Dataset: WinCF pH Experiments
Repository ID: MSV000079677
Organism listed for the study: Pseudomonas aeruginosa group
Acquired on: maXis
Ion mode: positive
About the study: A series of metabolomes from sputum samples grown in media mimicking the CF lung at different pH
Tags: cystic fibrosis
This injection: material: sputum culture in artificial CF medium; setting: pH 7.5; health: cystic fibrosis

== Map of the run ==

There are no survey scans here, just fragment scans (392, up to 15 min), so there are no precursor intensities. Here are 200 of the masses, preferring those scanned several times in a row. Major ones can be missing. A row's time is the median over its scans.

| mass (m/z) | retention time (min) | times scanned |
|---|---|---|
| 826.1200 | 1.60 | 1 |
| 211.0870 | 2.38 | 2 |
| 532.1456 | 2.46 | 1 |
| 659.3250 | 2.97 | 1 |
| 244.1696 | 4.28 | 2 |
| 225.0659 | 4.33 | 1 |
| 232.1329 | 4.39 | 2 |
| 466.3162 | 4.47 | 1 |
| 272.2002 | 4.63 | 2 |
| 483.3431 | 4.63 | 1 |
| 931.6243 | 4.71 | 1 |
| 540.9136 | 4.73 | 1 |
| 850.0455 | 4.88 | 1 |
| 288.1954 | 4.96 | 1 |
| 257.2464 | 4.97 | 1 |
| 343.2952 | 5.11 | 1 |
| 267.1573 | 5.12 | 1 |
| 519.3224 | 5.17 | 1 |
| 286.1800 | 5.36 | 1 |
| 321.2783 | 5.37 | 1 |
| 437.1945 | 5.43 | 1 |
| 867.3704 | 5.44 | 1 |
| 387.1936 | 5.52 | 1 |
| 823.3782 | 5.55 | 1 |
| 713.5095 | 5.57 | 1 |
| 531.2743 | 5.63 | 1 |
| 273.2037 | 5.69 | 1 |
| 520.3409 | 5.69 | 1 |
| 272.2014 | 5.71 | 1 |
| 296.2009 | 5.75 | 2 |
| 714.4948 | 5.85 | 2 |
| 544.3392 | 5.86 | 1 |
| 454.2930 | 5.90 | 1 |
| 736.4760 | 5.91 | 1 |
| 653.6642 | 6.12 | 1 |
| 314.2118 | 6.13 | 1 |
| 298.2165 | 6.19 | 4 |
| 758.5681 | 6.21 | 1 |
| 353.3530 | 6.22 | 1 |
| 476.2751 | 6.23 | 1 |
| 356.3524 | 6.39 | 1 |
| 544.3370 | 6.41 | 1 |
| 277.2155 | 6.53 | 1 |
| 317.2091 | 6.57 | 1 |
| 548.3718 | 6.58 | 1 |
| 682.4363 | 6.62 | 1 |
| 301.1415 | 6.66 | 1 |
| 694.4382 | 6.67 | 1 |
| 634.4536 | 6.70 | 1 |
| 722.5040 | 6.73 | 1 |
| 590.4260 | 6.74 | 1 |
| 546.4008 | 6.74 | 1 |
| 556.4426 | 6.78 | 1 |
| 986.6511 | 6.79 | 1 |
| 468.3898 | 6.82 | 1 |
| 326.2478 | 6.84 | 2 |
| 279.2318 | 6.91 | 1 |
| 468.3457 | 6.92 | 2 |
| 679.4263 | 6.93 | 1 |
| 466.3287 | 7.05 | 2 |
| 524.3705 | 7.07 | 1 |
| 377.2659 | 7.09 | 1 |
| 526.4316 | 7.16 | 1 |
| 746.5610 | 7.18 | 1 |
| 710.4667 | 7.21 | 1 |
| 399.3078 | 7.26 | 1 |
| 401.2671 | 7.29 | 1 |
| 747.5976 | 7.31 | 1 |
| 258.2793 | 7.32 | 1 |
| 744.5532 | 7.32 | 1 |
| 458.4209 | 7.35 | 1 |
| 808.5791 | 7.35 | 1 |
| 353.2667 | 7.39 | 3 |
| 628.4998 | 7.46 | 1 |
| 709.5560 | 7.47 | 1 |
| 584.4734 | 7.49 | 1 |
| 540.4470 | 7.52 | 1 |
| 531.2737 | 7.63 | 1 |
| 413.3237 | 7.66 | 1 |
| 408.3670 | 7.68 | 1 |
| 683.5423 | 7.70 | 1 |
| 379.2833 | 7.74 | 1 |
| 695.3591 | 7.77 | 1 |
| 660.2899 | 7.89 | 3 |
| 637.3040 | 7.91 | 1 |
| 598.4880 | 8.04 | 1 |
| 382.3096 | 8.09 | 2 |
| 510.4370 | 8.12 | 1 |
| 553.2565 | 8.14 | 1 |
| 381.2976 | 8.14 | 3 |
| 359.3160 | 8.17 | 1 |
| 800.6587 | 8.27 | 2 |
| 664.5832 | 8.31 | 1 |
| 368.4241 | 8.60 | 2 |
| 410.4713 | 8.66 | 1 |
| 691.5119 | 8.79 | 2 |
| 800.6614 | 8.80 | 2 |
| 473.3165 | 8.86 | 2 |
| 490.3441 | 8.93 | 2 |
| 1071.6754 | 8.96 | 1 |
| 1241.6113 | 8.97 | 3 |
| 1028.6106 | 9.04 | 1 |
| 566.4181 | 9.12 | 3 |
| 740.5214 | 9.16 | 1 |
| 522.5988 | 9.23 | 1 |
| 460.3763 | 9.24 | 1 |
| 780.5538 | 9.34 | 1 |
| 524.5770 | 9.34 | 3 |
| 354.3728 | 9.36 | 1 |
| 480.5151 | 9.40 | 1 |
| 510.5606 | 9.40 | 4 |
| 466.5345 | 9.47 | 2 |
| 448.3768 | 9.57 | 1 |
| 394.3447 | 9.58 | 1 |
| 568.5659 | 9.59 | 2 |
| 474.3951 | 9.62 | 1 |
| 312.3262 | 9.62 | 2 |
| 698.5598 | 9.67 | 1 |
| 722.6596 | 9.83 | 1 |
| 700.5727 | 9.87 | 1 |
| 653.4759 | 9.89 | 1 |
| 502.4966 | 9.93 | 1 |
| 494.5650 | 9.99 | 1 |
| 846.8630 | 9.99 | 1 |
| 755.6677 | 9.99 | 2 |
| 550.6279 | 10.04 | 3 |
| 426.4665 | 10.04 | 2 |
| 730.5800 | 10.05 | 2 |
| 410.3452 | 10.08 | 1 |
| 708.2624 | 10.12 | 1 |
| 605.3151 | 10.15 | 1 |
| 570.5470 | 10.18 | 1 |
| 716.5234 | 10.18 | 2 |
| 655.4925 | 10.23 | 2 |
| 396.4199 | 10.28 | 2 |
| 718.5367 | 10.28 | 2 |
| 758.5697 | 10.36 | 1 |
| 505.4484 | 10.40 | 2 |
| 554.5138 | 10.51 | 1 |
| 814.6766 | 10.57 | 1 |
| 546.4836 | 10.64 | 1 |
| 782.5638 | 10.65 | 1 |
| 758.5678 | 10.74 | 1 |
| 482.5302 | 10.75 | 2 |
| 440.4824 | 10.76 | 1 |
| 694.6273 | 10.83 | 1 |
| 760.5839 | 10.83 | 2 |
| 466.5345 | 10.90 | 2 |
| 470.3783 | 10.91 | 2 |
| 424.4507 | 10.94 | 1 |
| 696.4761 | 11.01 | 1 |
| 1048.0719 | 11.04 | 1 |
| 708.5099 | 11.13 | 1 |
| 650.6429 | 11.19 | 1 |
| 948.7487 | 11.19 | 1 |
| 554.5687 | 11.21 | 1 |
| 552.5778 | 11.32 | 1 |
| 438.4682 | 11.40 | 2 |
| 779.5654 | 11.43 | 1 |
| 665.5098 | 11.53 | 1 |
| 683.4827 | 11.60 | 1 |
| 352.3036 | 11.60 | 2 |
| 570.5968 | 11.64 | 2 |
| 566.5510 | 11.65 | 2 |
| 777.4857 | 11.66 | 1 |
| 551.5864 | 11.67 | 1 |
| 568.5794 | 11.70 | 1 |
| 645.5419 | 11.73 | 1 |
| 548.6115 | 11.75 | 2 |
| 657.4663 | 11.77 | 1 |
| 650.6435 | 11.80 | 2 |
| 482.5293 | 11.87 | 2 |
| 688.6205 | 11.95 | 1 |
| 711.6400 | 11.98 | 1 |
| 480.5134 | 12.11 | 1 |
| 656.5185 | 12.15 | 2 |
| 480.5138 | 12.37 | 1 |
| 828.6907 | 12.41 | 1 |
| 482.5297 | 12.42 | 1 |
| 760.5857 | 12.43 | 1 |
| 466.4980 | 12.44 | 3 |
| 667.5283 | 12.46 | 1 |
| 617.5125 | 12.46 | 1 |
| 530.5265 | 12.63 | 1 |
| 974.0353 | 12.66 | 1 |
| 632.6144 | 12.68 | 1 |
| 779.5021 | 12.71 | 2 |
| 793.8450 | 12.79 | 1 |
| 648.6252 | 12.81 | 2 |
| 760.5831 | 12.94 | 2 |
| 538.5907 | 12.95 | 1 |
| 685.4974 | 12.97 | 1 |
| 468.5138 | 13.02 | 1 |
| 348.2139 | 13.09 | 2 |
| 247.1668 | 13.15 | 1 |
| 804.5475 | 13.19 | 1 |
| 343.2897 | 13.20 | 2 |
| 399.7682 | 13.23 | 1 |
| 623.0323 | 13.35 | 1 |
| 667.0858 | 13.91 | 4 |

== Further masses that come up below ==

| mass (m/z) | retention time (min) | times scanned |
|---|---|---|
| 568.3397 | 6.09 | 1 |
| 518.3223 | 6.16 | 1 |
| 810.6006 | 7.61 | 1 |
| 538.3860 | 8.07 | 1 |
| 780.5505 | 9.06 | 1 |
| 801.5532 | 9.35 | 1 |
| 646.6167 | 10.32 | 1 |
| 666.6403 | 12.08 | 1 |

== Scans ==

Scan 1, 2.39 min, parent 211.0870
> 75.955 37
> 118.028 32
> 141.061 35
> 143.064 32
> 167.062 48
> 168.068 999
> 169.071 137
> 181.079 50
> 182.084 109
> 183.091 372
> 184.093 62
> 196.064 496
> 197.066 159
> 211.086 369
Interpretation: Neutral formula C13H10N2O ([M+H]+); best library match Pyocyanin, SMILES Cn1c2cccc(=O)c-2nc2ccccc21.
Annotated peaks: m/z 168.068 C11H8N2+• | m/z 182.084 C12H10N2+• | m/z 183.091 C12H11N2+ (CO lost) | m/z 196.064 C12H8N2O+• | m/z 211.086 precursor

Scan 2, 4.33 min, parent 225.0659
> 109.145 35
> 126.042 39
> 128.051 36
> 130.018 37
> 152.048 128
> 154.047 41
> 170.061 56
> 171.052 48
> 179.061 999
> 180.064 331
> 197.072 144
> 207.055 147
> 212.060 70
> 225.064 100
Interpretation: phenazine-1-carboxylic acid, O=C(O)c1cccc2nc3ccccc3nc12; C13H8N2O2, [M+H]+. No standard was run. (p = 0.91).
Chance of each structure for C13H8N2O2 [M+H]+: phenazine-1-carboxylic acid, O=C(O)c1cccc2nc3ccccc3nc12 91% | none of these 9%
Annotated peaks: m/z 179.061 C12H7N2+ (CH2O2 lost) | m/z 197.072 C12H9N2O+ (CO lost) | m/z 207.055 C13H7N2O+ (H2O lost) | m/z 225.064 precursor

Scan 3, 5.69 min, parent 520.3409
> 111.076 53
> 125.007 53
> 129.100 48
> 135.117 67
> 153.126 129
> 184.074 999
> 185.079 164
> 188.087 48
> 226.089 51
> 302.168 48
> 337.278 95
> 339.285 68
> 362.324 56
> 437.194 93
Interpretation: A weak lead: LPC 18:2, C26H50NO7P, [M+H]+. (p = 0.57).
Annotated peaks: m/z 135.117 C10H15+ | m/z 153.126 C10H17O+ | m/z 184.074 C5H15NO4P+ | m/z 362.324 C20H44NO4+ (C6H7O3P lost)

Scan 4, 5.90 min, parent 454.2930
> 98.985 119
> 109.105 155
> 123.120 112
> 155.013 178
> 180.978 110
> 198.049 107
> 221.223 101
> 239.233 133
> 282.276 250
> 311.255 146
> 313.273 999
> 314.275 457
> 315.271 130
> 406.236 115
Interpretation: LPE 16:0, C21H44NO7P, [M+H]+; lysophosphatidylethanolamine by its class-specific fragments. The spectrum gives chain length, not branching or attachment site.
Annotated peaks: m/z 98.985 H4O4P+ | m/z 313.273 C19H37O3+ (C2H8NO4P lost) | m/z 406.236 C19H37NO6P+

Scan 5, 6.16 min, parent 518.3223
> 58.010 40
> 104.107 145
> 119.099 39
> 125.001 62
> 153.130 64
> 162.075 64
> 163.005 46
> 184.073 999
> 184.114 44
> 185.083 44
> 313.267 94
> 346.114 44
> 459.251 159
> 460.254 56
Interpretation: A weak lead: LPC 18:3, C26H48NO7P, [M+H]+. (p = 0.57).
Annotated peaks: m/z 104.107 C5H14NO+ | m/z 125.001 C2H6O4P+ | m/z 162.075 C6H12NO4+ | m/z 184.073 C5H15NO4P+ | m/z 459.251 C23H40O7P+ (C3H9N lost)

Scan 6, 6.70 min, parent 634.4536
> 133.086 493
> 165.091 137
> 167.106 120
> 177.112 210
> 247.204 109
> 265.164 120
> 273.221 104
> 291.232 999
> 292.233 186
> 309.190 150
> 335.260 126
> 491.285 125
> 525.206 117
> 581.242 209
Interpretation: Tentatively Nonoxynol-9, CCCCCCCCCc1ccc(OCCOCCOCCOCCOCCOCCOCCOCCOCCO)cc1 (C33H60O10, [M+NH4]+). (p = 0.62).
Chance of each structure for C33H60O10 [M+NH4]+: Nonoxynol-9, CCCCCCCCCc1ccc(OCCOCCOCCOCCOCCOCCOCCOCCOCCO)cc1 62% | CCCCCCCCCc1ccccc1OCCOCCOCCOCCOCCOCCOCCOCCOCCO 3% | none of these 35%
Annotated peaks: m/z 133.086 C6H13O3+ | m/z 165.091 C10H13O2+ | m/z 167.106 C10H15O2+ | m/z 177.112 C8H17O4+ | m/z 247.204 C17H27O+ | m/z 265.164 C12H25O6+ | m/z 273.221 C19H29O+ | m/z 291.232 C19H31O2+ | m/z 309.190 C14H29O7+ | m/z 335.260 C24H33N+• | m/z 491.285 C24H43O10+ (C9H21N lost)

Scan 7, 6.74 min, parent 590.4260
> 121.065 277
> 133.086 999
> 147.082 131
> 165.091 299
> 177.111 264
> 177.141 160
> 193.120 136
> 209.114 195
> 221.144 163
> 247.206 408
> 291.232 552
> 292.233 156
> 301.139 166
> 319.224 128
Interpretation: [M+NH4]+ of C31H56O9, probably CCCCCCCCCc1ccc(OCCOCCOCCOCCOCCOCCOCCOCCO)cc1. (p = 0.71).
Chance of each structure for C31H56O9 [M+NH4]+: CCCCCCCCCc1ccc(OCCOCCOCCOCCOCCOCCOCCOCCO)cc1 71% | none of these 29%
Annotated peaks: m/z 121.065 C8H9O+ | m/z 165.091 C10H13O2+ | m/z 247.206 C17H27O+ | m/z 291.232 C19H31O2+

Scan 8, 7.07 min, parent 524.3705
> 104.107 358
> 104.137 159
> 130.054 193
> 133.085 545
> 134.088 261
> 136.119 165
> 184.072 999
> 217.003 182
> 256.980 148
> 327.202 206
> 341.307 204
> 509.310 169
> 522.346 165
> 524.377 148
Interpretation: [M+H]+ of LPC 18:0, C26H54NO7P (rule-based lipid annotation). Branching and the place of the chain on the backbone are not determined.
Annotated peaks: m/z 104.107 C5H14NO+ | m/z 184.072 C5H15NO4P+ | m/z 341.307 C24H39N+•

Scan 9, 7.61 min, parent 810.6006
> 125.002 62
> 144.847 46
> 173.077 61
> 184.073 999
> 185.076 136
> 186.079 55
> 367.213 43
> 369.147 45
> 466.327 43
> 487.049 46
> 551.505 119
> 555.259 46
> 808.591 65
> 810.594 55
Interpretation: [M+H]+ of PC 38:4, C46H84NO8P (rule-based lipid annotation).
Annotated peaks: m/z 184.073 C5H15NO4P+ | m/z 466.327 C23H49NO6P+ | m/z 551.505 C35H67O4+

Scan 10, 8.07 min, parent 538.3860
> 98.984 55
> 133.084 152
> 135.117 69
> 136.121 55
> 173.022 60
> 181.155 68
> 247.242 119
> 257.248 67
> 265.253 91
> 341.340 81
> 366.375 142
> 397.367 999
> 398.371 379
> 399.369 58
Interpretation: [M+H]+ of LPE 22:0, C27H56NO7P (rule-based lipid annotation).
Annotated peaks: m/z 98.984 H4O4P+ | m/z 135.117 C10H15+ | m/z 173.022 C3H10O6P+ | m/z 247.242 C18H31+ | m/z 257.248 C16H33O2+ | m/z 265.253 C18H33O+ | m/z 341.340 C22H45O2+ (C5H12NO5P lost) | m/z 397.367 C25H49O3+ (C2H8NO4P lost)

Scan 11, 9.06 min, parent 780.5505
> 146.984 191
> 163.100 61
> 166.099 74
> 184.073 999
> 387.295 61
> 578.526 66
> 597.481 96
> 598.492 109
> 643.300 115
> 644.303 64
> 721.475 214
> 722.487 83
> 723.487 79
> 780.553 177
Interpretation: Probably PC 36:5, C44H78NO8P, as [M+H]+. (p = 0.86).
Annotated peaks: m/z 146.984 C4H4O4P+ | m/z 184.073 C5H15NO4P+ | m/z 598.492 C35H69NO4P+ (C9H10O4 lost) | m/z 721.475 C41H70O8P+ (C3H9N lost) | m/z 780.553 precursor

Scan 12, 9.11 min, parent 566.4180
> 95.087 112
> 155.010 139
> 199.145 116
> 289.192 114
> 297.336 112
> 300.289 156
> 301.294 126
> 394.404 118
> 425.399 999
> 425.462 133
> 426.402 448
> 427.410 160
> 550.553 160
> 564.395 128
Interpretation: lysophosphatidylethanolamine; LPE 24:0; C29H60NO7P; [M+H]+. The spectrum gives chain length, not branching or attachment site.
Annotated peaks: m/z 155.010 C3H8O5P+ | m/z 289.192 C15H30O3P+ | m/z 300.289 C18H38NO2+ | m/z 394.404 C26H52NO+ (C3H9O6P lost) | m/z 425.399 C27H53O3+ (C2H8NO4P lost)

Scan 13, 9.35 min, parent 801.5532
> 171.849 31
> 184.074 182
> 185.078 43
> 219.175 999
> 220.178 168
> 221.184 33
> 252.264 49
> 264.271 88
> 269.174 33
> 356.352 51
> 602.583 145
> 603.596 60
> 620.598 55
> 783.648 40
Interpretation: [M+NH4]+ of C48H69N3O6; a weak lead is Irganox 3114, CC(C)(C)c1cc(Cn2c(=O)n(Cc3cc(C(C)(C)C)c(O)c(C(C)(C)C)c3)c(=O)n(Cc3cc(C(C)(C)C)c(O)c(C(C)(C)C)c3)c2=O)cc(C(C)(C)C)c1O or something close to it. (p = 0.57).
Chance of each structure for C48H69N3O6 [M+NH4]+: Irganox 3114, CC(C)(C)c1cc(Cn2c(=O)n(Cc3cc(C(C)(C)C)c(O)c(C(C)(C)C)c3)c(=O)n(Cc3cc(C(C)(C)C)c(O)c(C(C)(C)C)c3)c2=O)cc(C(C)(C)C)c1O 43% | CC(C)(C)c1cc(Cn2c(=O)n(Cc3cc(C(C)(C)C)c(O)c(C(C)(C)C)c3)c(=O)n(Cc3ccc(C(C)(C)C)c(O)c3C(C)(C)C)c2=O)cc(C(C)(C)C)c1O 4% | none of these 53%
Annotated peaks: m/z 219.175 C15H23O+ | m/z 356.352 C22H46NO2+

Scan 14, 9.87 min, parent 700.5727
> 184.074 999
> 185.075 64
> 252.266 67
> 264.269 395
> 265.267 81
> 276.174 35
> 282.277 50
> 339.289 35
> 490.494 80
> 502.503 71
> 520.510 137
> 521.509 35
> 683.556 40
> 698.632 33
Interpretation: hexosylceramide; HexCer 18:1;O2/16:0; C40H77NO8; [M+H]+. Double-bond positions are not determined.
Annotated peaks: m/z 264.269 C18H34N+ | m/z 282.277 C18H36NO+ | m/z 520.510 C34H66NO2+ (C6H12O6 lost)

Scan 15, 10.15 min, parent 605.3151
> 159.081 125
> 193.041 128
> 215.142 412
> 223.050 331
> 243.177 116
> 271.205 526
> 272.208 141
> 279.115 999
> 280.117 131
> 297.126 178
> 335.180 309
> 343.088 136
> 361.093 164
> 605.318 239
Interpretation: Formula C33H50O6P2, ion [M+H]+. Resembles Bis (2,4-di-tert-butylphenyl) pentaerythritol diphosphite (c1(OP2OCC3(COP(Oc4ccc(C(C)(C)C)cc4C(C)(C)C)OC3)CO2)ccc(C(C)(C)C)cc1C(C)(C)C) but not peak for peak; possibly an isomer.
Annotated peaks: m/z 215.142 C15H19O+ | m/z 271.205 C19H27O+ | m/z 605.318 precursor

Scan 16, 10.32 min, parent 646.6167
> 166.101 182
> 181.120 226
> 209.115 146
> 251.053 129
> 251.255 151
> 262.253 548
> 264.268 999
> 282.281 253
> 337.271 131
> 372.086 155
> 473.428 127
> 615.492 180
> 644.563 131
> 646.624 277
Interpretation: Lipid: Cer 42:3;O2 (C42H79NO3, [M+H]+).
Annotated peaks: m/z 262.253 C18H32N+ | m/z 264.268 C18H34N+

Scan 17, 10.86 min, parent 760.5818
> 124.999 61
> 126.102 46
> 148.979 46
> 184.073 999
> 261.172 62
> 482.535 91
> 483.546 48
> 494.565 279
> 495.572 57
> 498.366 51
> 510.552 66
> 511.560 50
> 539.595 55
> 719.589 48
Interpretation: Level 3: PC 34:1 | C42H82NO8P | [M+H]+. Sum composition; the individual chains are not resolved.
Annotated peaks: m/z 124.999 C2H6O4P+ | m/z 184.073 C5H15NO4P+ | m/z 494.565 C34H72N+

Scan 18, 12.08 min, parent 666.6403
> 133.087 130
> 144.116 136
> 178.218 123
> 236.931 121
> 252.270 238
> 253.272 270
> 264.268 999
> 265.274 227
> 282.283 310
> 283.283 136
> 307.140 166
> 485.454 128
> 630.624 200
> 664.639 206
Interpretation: Probably Cer 42:1;O3, C42H83NO4, as [M+H]+.

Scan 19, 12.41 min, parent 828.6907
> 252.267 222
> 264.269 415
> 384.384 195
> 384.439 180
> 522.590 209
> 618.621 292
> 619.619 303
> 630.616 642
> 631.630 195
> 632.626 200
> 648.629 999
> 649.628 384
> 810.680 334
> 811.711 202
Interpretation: Probably HexCer 42:1;O3, C48H93NO9, as [M+H]+. (p = 0.74).
Annotated peaks: m/z 252.267 C17H34N+ | m/z 264.269 C18H34N+ | m/z 384.384 C24H50NO2+ | m/z 618.621 C41H80NO2+ | m/z 619.619 C45H79+ | m/z 630.616 C42H80NO2+ (C6H14O7 lost) | m/z 632.626 C46H80+• | m/z 648.629 C42H82NO3+ (C6H12O6 lost) | m/z 649.628 C46H81O+ | m/z 810.680 C48H92NO8+ (H2O lost)

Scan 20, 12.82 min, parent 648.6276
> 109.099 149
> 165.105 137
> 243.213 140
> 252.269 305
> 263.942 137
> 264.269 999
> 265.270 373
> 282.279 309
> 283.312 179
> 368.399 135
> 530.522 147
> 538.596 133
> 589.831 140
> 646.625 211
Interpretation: [M+H]+ of Cer 18:1;O2/24:1, C42H81NO3 (rule-based lipid annotation).
Annotated peaks: m/z 252.269 C17H34N+ | m/z 264.269 C18H34N+ | m/z 282.279 C18H36NO+

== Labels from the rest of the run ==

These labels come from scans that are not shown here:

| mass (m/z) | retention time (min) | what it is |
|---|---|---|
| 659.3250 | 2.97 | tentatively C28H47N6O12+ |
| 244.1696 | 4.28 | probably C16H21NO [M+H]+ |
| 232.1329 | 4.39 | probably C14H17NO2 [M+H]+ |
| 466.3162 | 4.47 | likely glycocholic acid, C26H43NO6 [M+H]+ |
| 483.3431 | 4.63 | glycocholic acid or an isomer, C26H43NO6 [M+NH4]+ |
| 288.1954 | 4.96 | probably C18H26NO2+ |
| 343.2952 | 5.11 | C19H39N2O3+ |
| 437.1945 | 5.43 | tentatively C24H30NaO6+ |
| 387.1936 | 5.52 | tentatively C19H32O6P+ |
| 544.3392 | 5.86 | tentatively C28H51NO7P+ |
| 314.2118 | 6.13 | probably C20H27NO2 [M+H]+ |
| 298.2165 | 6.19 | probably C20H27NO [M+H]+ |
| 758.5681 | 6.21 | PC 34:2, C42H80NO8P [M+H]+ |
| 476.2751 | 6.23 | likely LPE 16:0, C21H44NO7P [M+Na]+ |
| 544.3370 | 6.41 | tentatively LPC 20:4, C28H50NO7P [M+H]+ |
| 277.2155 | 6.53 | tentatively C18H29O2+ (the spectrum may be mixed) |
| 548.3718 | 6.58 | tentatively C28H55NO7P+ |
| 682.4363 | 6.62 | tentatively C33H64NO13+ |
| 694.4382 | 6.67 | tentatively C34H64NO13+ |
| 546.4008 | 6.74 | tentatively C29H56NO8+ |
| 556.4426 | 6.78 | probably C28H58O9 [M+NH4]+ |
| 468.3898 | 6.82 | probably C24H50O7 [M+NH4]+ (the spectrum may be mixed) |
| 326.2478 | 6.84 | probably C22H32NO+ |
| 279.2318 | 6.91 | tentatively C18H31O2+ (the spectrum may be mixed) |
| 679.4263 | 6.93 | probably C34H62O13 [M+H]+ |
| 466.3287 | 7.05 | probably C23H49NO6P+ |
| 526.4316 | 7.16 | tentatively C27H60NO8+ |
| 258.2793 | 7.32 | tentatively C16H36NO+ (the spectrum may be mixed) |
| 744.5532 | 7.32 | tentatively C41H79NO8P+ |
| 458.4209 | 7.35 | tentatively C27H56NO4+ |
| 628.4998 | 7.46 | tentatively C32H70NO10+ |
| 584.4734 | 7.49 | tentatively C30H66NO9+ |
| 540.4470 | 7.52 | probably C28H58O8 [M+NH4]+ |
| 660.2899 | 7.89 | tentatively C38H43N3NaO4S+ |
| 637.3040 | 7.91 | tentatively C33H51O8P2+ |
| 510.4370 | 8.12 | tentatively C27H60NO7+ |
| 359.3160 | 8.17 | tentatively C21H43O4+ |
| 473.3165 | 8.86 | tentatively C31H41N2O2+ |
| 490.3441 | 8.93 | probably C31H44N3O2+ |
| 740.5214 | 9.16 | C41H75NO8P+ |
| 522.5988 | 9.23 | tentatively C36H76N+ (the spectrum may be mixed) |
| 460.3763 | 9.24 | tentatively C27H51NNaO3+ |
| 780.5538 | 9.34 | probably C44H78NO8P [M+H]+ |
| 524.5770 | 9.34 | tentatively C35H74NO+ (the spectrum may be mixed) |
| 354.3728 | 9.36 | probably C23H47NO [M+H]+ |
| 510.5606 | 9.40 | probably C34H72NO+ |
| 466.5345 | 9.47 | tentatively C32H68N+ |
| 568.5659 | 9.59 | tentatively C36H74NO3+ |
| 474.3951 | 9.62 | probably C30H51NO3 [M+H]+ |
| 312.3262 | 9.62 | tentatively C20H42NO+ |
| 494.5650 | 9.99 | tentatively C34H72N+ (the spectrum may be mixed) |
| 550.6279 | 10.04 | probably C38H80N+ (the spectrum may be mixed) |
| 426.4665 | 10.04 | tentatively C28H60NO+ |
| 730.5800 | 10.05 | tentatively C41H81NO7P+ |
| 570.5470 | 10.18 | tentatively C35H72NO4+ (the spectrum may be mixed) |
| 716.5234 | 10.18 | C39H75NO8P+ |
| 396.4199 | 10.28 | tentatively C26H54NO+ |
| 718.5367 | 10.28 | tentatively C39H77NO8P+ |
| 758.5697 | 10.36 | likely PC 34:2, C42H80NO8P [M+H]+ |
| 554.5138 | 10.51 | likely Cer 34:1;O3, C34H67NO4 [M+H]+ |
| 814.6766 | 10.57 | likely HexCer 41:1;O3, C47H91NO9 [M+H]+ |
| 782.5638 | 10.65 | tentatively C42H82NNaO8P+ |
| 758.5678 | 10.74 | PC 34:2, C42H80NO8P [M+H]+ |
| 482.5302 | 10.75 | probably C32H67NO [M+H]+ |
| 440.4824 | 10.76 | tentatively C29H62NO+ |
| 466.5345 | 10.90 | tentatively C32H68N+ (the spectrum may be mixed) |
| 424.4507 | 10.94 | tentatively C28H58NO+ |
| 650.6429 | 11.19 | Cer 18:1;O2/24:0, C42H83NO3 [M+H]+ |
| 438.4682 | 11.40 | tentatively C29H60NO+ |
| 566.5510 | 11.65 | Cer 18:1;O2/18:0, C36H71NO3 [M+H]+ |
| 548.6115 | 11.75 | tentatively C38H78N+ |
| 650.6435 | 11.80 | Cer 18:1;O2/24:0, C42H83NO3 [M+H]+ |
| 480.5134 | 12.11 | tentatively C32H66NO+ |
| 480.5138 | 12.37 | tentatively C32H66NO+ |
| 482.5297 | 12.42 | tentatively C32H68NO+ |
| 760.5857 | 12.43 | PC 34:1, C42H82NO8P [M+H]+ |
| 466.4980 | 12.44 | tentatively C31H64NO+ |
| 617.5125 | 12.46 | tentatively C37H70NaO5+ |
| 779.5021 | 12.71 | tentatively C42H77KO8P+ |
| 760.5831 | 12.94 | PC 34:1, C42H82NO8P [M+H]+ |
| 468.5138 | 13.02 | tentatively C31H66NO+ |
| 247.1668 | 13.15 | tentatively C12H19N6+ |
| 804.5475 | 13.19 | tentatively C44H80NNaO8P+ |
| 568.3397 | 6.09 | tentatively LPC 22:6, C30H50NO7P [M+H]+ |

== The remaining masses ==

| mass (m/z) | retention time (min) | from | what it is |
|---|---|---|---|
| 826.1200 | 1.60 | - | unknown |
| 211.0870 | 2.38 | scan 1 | putatively Pyocyanin, C13H10N2O [M+H]+ |
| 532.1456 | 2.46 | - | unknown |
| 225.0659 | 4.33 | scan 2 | phenazine-1-carboxylic acid, C13H8N2O2 [M+H]+ |
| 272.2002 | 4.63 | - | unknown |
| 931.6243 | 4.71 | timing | probably [2M+H]+ of the molecule that gives 483.3431 (glycocholic acid or an isomer) |
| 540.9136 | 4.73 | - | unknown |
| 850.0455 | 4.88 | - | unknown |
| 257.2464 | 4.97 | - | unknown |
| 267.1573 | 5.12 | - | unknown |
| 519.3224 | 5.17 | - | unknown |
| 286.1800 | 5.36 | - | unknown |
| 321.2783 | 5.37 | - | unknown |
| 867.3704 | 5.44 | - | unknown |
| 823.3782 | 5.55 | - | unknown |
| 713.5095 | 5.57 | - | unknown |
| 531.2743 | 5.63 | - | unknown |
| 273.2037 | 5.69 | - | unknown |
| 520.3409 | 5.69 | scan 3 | tentatively LPC 18:2, C26H50NO7P [M+H]+ |
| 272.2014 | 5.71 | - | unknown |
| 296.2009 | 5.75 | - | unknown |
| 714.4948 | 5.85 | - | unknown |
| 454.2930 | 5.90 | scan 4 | LPE 16:0, C21H44NO7P [M+H]+ |
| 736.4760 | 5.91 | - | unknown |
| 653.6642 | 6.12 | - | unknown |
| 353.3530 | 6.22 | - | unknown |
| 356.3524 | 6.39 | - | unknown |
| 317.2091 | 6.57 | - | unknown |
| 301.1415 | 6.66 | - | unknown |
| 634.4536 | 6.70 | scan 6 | tentatively Nonoxynol-9, C33H60O10 [M+NH4]+, usually a lab contaminant |
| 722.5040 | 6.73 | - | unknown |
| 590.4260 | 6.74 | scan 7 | likely CCCCCCCCCc1ccc(OCCOCCOCCOCCOCCOCCOCCOCCO)cc1, C31H56O9 [M+NH4]+, usually a lab contaminant |
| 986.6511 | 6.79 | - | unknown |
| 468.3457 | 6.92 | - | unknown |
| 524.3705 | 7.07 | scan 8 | LPC 18:0, C26H54NO7P [M+H]+ |
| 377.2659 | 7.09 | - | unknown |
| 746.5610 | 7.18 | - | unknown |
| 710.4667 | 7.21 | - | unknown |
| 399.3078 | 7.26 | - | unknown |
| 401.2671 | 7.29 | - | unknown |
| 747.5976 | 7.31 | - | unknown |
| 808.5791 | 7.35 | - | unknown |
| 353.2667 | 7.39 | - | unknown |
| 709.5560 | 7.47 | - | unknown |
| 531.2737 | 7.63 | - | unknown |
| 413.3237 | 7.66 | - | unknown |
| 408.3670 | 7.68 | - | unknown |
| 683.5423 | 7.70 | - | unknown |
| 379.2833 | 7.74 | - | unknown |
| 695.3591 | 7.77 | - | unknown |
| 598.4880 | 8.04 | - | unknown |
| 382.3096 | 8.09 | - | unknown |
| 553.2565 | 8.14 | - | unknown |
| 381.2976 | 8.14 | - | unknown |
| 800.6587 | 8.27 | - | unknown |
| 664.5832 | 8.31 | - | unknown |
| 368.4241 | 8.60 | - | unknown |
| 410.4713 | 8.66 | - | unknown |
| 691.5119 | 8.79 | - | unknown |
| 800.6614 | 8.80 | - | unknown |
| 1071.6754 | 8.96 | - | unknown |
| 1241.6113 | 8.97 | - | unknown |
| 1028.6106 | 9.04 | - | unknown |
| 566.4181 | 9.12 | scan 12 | LPE 24:0, C29H60NO7P [M+H]+ |
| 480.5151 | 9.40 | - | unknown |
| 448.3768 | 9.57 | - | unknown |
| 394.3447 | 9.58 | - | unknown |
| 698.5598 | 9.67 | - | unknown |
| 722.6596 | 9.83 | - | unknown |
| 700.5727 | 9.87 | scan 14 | HexCer 18:1;O2/16:0, C40H77NO8 [M+H]+ |
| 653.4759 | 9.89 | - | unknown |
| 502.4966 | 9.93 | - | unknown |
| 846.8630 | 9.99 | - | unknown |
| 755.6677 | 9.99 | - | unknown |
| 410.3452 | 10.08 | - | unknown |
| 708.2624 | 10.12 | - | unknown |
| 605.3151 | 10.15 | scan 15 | tentatively Bis (2,4-di-tert-butylphenyl) pentaerythritol diphosphite or an isomer, C33H50O6P2 [M+H]+, usually a lab contaminant |
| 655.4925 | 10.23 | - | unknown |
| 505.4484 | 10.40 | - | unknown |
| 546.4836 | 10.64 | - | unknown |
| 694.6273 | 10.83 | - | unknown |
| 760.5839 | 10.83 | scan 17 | PC 34:1, C42H82NO8P [M+H]+ |
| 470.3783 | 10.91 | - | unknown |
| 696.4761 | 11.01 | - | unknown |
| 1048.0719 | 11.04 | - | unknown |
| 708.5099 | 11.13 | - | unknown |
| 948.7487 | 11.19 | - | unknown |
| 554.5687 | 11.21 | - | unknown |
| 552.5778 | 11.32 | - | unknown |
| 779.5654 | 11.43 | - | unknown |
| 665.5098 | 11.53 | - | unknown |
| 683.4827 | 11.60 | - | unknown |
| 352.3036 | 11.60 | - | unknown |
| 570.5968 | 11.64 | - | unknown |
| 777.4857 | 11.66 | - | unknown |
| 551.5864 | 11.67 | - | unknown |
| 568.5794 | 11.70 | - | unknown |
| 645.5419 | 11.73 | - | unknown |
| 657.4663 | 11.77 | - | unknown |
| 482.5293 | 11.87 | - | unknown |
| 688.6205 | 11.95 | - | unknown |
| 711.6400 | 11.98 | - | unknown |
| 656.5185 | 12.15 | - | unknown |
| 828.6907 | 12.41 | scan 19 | likely HexCer 42:1;O3, C48H93NO9 [M+H]+ |
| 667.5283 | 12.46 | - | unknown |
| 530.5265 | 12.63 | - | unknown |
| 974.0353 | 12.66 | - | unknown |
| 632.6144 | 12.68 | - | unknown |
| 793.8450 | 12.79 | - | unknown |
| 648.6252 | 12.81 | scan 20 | Cer 18:1;O2/24:1, C42H81NO3 [M+H]+ |
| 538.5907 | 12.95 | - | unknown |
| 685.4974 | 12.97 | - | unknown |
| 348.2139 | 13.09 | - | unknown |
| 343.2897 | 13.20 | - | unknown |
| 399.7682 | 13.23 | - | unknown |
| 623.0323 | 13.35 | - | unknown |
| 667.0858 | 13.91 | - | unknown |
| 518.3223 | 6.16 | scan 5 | tentatively LPC 18:3, C26H48NO7P [M+H]+ |
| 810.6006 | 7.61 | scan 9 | PC 38:4, C46H84NO8P [M+H]+ |
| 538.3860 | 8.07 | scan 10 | LPE 22:0, C27H56NO7P [M+H]+ |
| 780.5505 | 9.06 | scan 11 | likely PC 36:5, C44H78NO8P [M+H]+ |
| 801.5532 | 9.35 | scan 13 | tentatively Irganox 3114 or an isomer, C48H69N3O6 [M+NH4]+, usually a lab contaminant |
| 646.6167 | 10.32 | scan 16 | Cer 42:3;O2, C42H79NO3 [M+H]+ |
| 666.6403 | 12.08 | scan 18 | likely Cer 42:1;O3, C42H83NO4 [M+H]+ |

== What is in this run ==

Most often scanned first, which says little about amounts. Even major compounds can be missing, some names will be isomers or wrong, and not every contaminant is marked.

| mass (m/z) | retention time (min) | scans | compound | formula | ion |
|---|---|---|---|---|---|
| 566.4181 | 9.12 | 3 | LPE 24:0 | C29H60NO7P | [M+H]+ |
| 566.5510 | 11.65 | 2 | Cer 18:1;O2/18:0 | C36H71NO3 | [M+H]+ |
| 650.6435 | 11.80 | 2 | Cer 18:1;O2/24:0 | C42H83NO3 | [M+H]+ |
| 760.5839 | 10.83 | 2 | PC 34:1 | C42H82NO8P | [M+H]+ |
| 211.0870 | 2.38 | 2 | putatively Pyocyanin | C13H10N2O | [M+H]+ |
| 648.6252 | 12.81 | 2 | Cer 18:1;O2/24:1 | C42H81NO3 | [M+H]+ |
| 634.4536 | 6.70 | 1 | tentatively Nonoxynol-9, usually a lab contaminant | C33H60O10 | [M+NH4]+ |
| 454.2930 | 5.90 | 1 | LPE 16:0 | C21H44NO7P | [M+H]+ |
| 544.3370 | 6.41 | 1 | tentatively LPC 20:4 | C28H50NO7P | [M+H]+ |
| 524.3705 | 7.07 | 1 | LPC 18:0 | C26H54NO7P | [M+H]+ |
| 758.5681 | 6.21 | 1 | PC 34:2 | C42H80NO8P | [M+H]+ |
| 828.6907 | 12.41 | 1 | likely HexCer 42:1;O3 | C48H93NO9 | [M+H]+ |
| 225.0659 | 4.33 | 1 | phenazine-1-carboxylic acid | C13H8N2O2 | [M+H]+ |
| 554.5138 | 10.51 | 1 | likely Cer 34:1;O3 | C34H67NO4 | [M+H]+ |
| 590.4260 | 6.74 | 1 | likely CCCCCCCCCc1ccc(OCCOCCOCCOCCOCCOCCOCCOCCO)cc1, usually a lab contaminant | C31H56O9 | [M+NH4]+ |
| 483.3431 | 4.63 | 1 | glycocholic acid or an isomer | C26H43NO6 | [M+NH4]+ |
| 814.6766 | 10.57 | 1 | likely HexCer 41:1;O3 | C47H91NO9 | [M+H]+ |
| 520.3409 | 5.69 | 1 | tentatively LPC 18:2 | C26H50NO7P | [M+H]+ |
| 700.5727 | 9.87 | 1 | HexCer 18:1;O2/16:0 | C40H77NO8 | [M+H]+ |
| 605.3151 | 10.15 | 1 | tentatively Bis (2,4-di-tert-butylphenyl) pentaerythritol diphosphite or an isomer, usually a lab contaminant | C33H50O6P2 | [M+H]+ |
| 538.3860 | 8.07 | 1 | LPE 22:0 | C27H56NO7P | [M+H]+ |
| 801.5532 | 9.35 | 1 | tentatively Irganox 3114 or an isomer, usually a lab contaminant | C48H69N3O6 | [M+NH4]+ |
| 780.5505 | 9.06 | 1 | likely PC 36:5 | C44H78NO8P | [M+H]+ |
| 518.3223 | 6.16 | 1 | tentatively LPC 18:3 | C26H48NO7P | [M+H]+ |
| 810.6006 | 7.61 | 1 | PC 38:4 | C46H84NO8P | [M+H]+ |
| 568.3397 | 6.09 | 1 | tentatively LPC 22:6 | C30H50NO7P | [M+H]+ |
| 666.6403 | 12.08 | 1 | likely Cer 42:1;O3 | C42H83NO4 | [M+H]+ |
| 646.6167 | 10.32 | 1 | Cer 42:3;O2 | C42H79NO3 | [M+H]+ |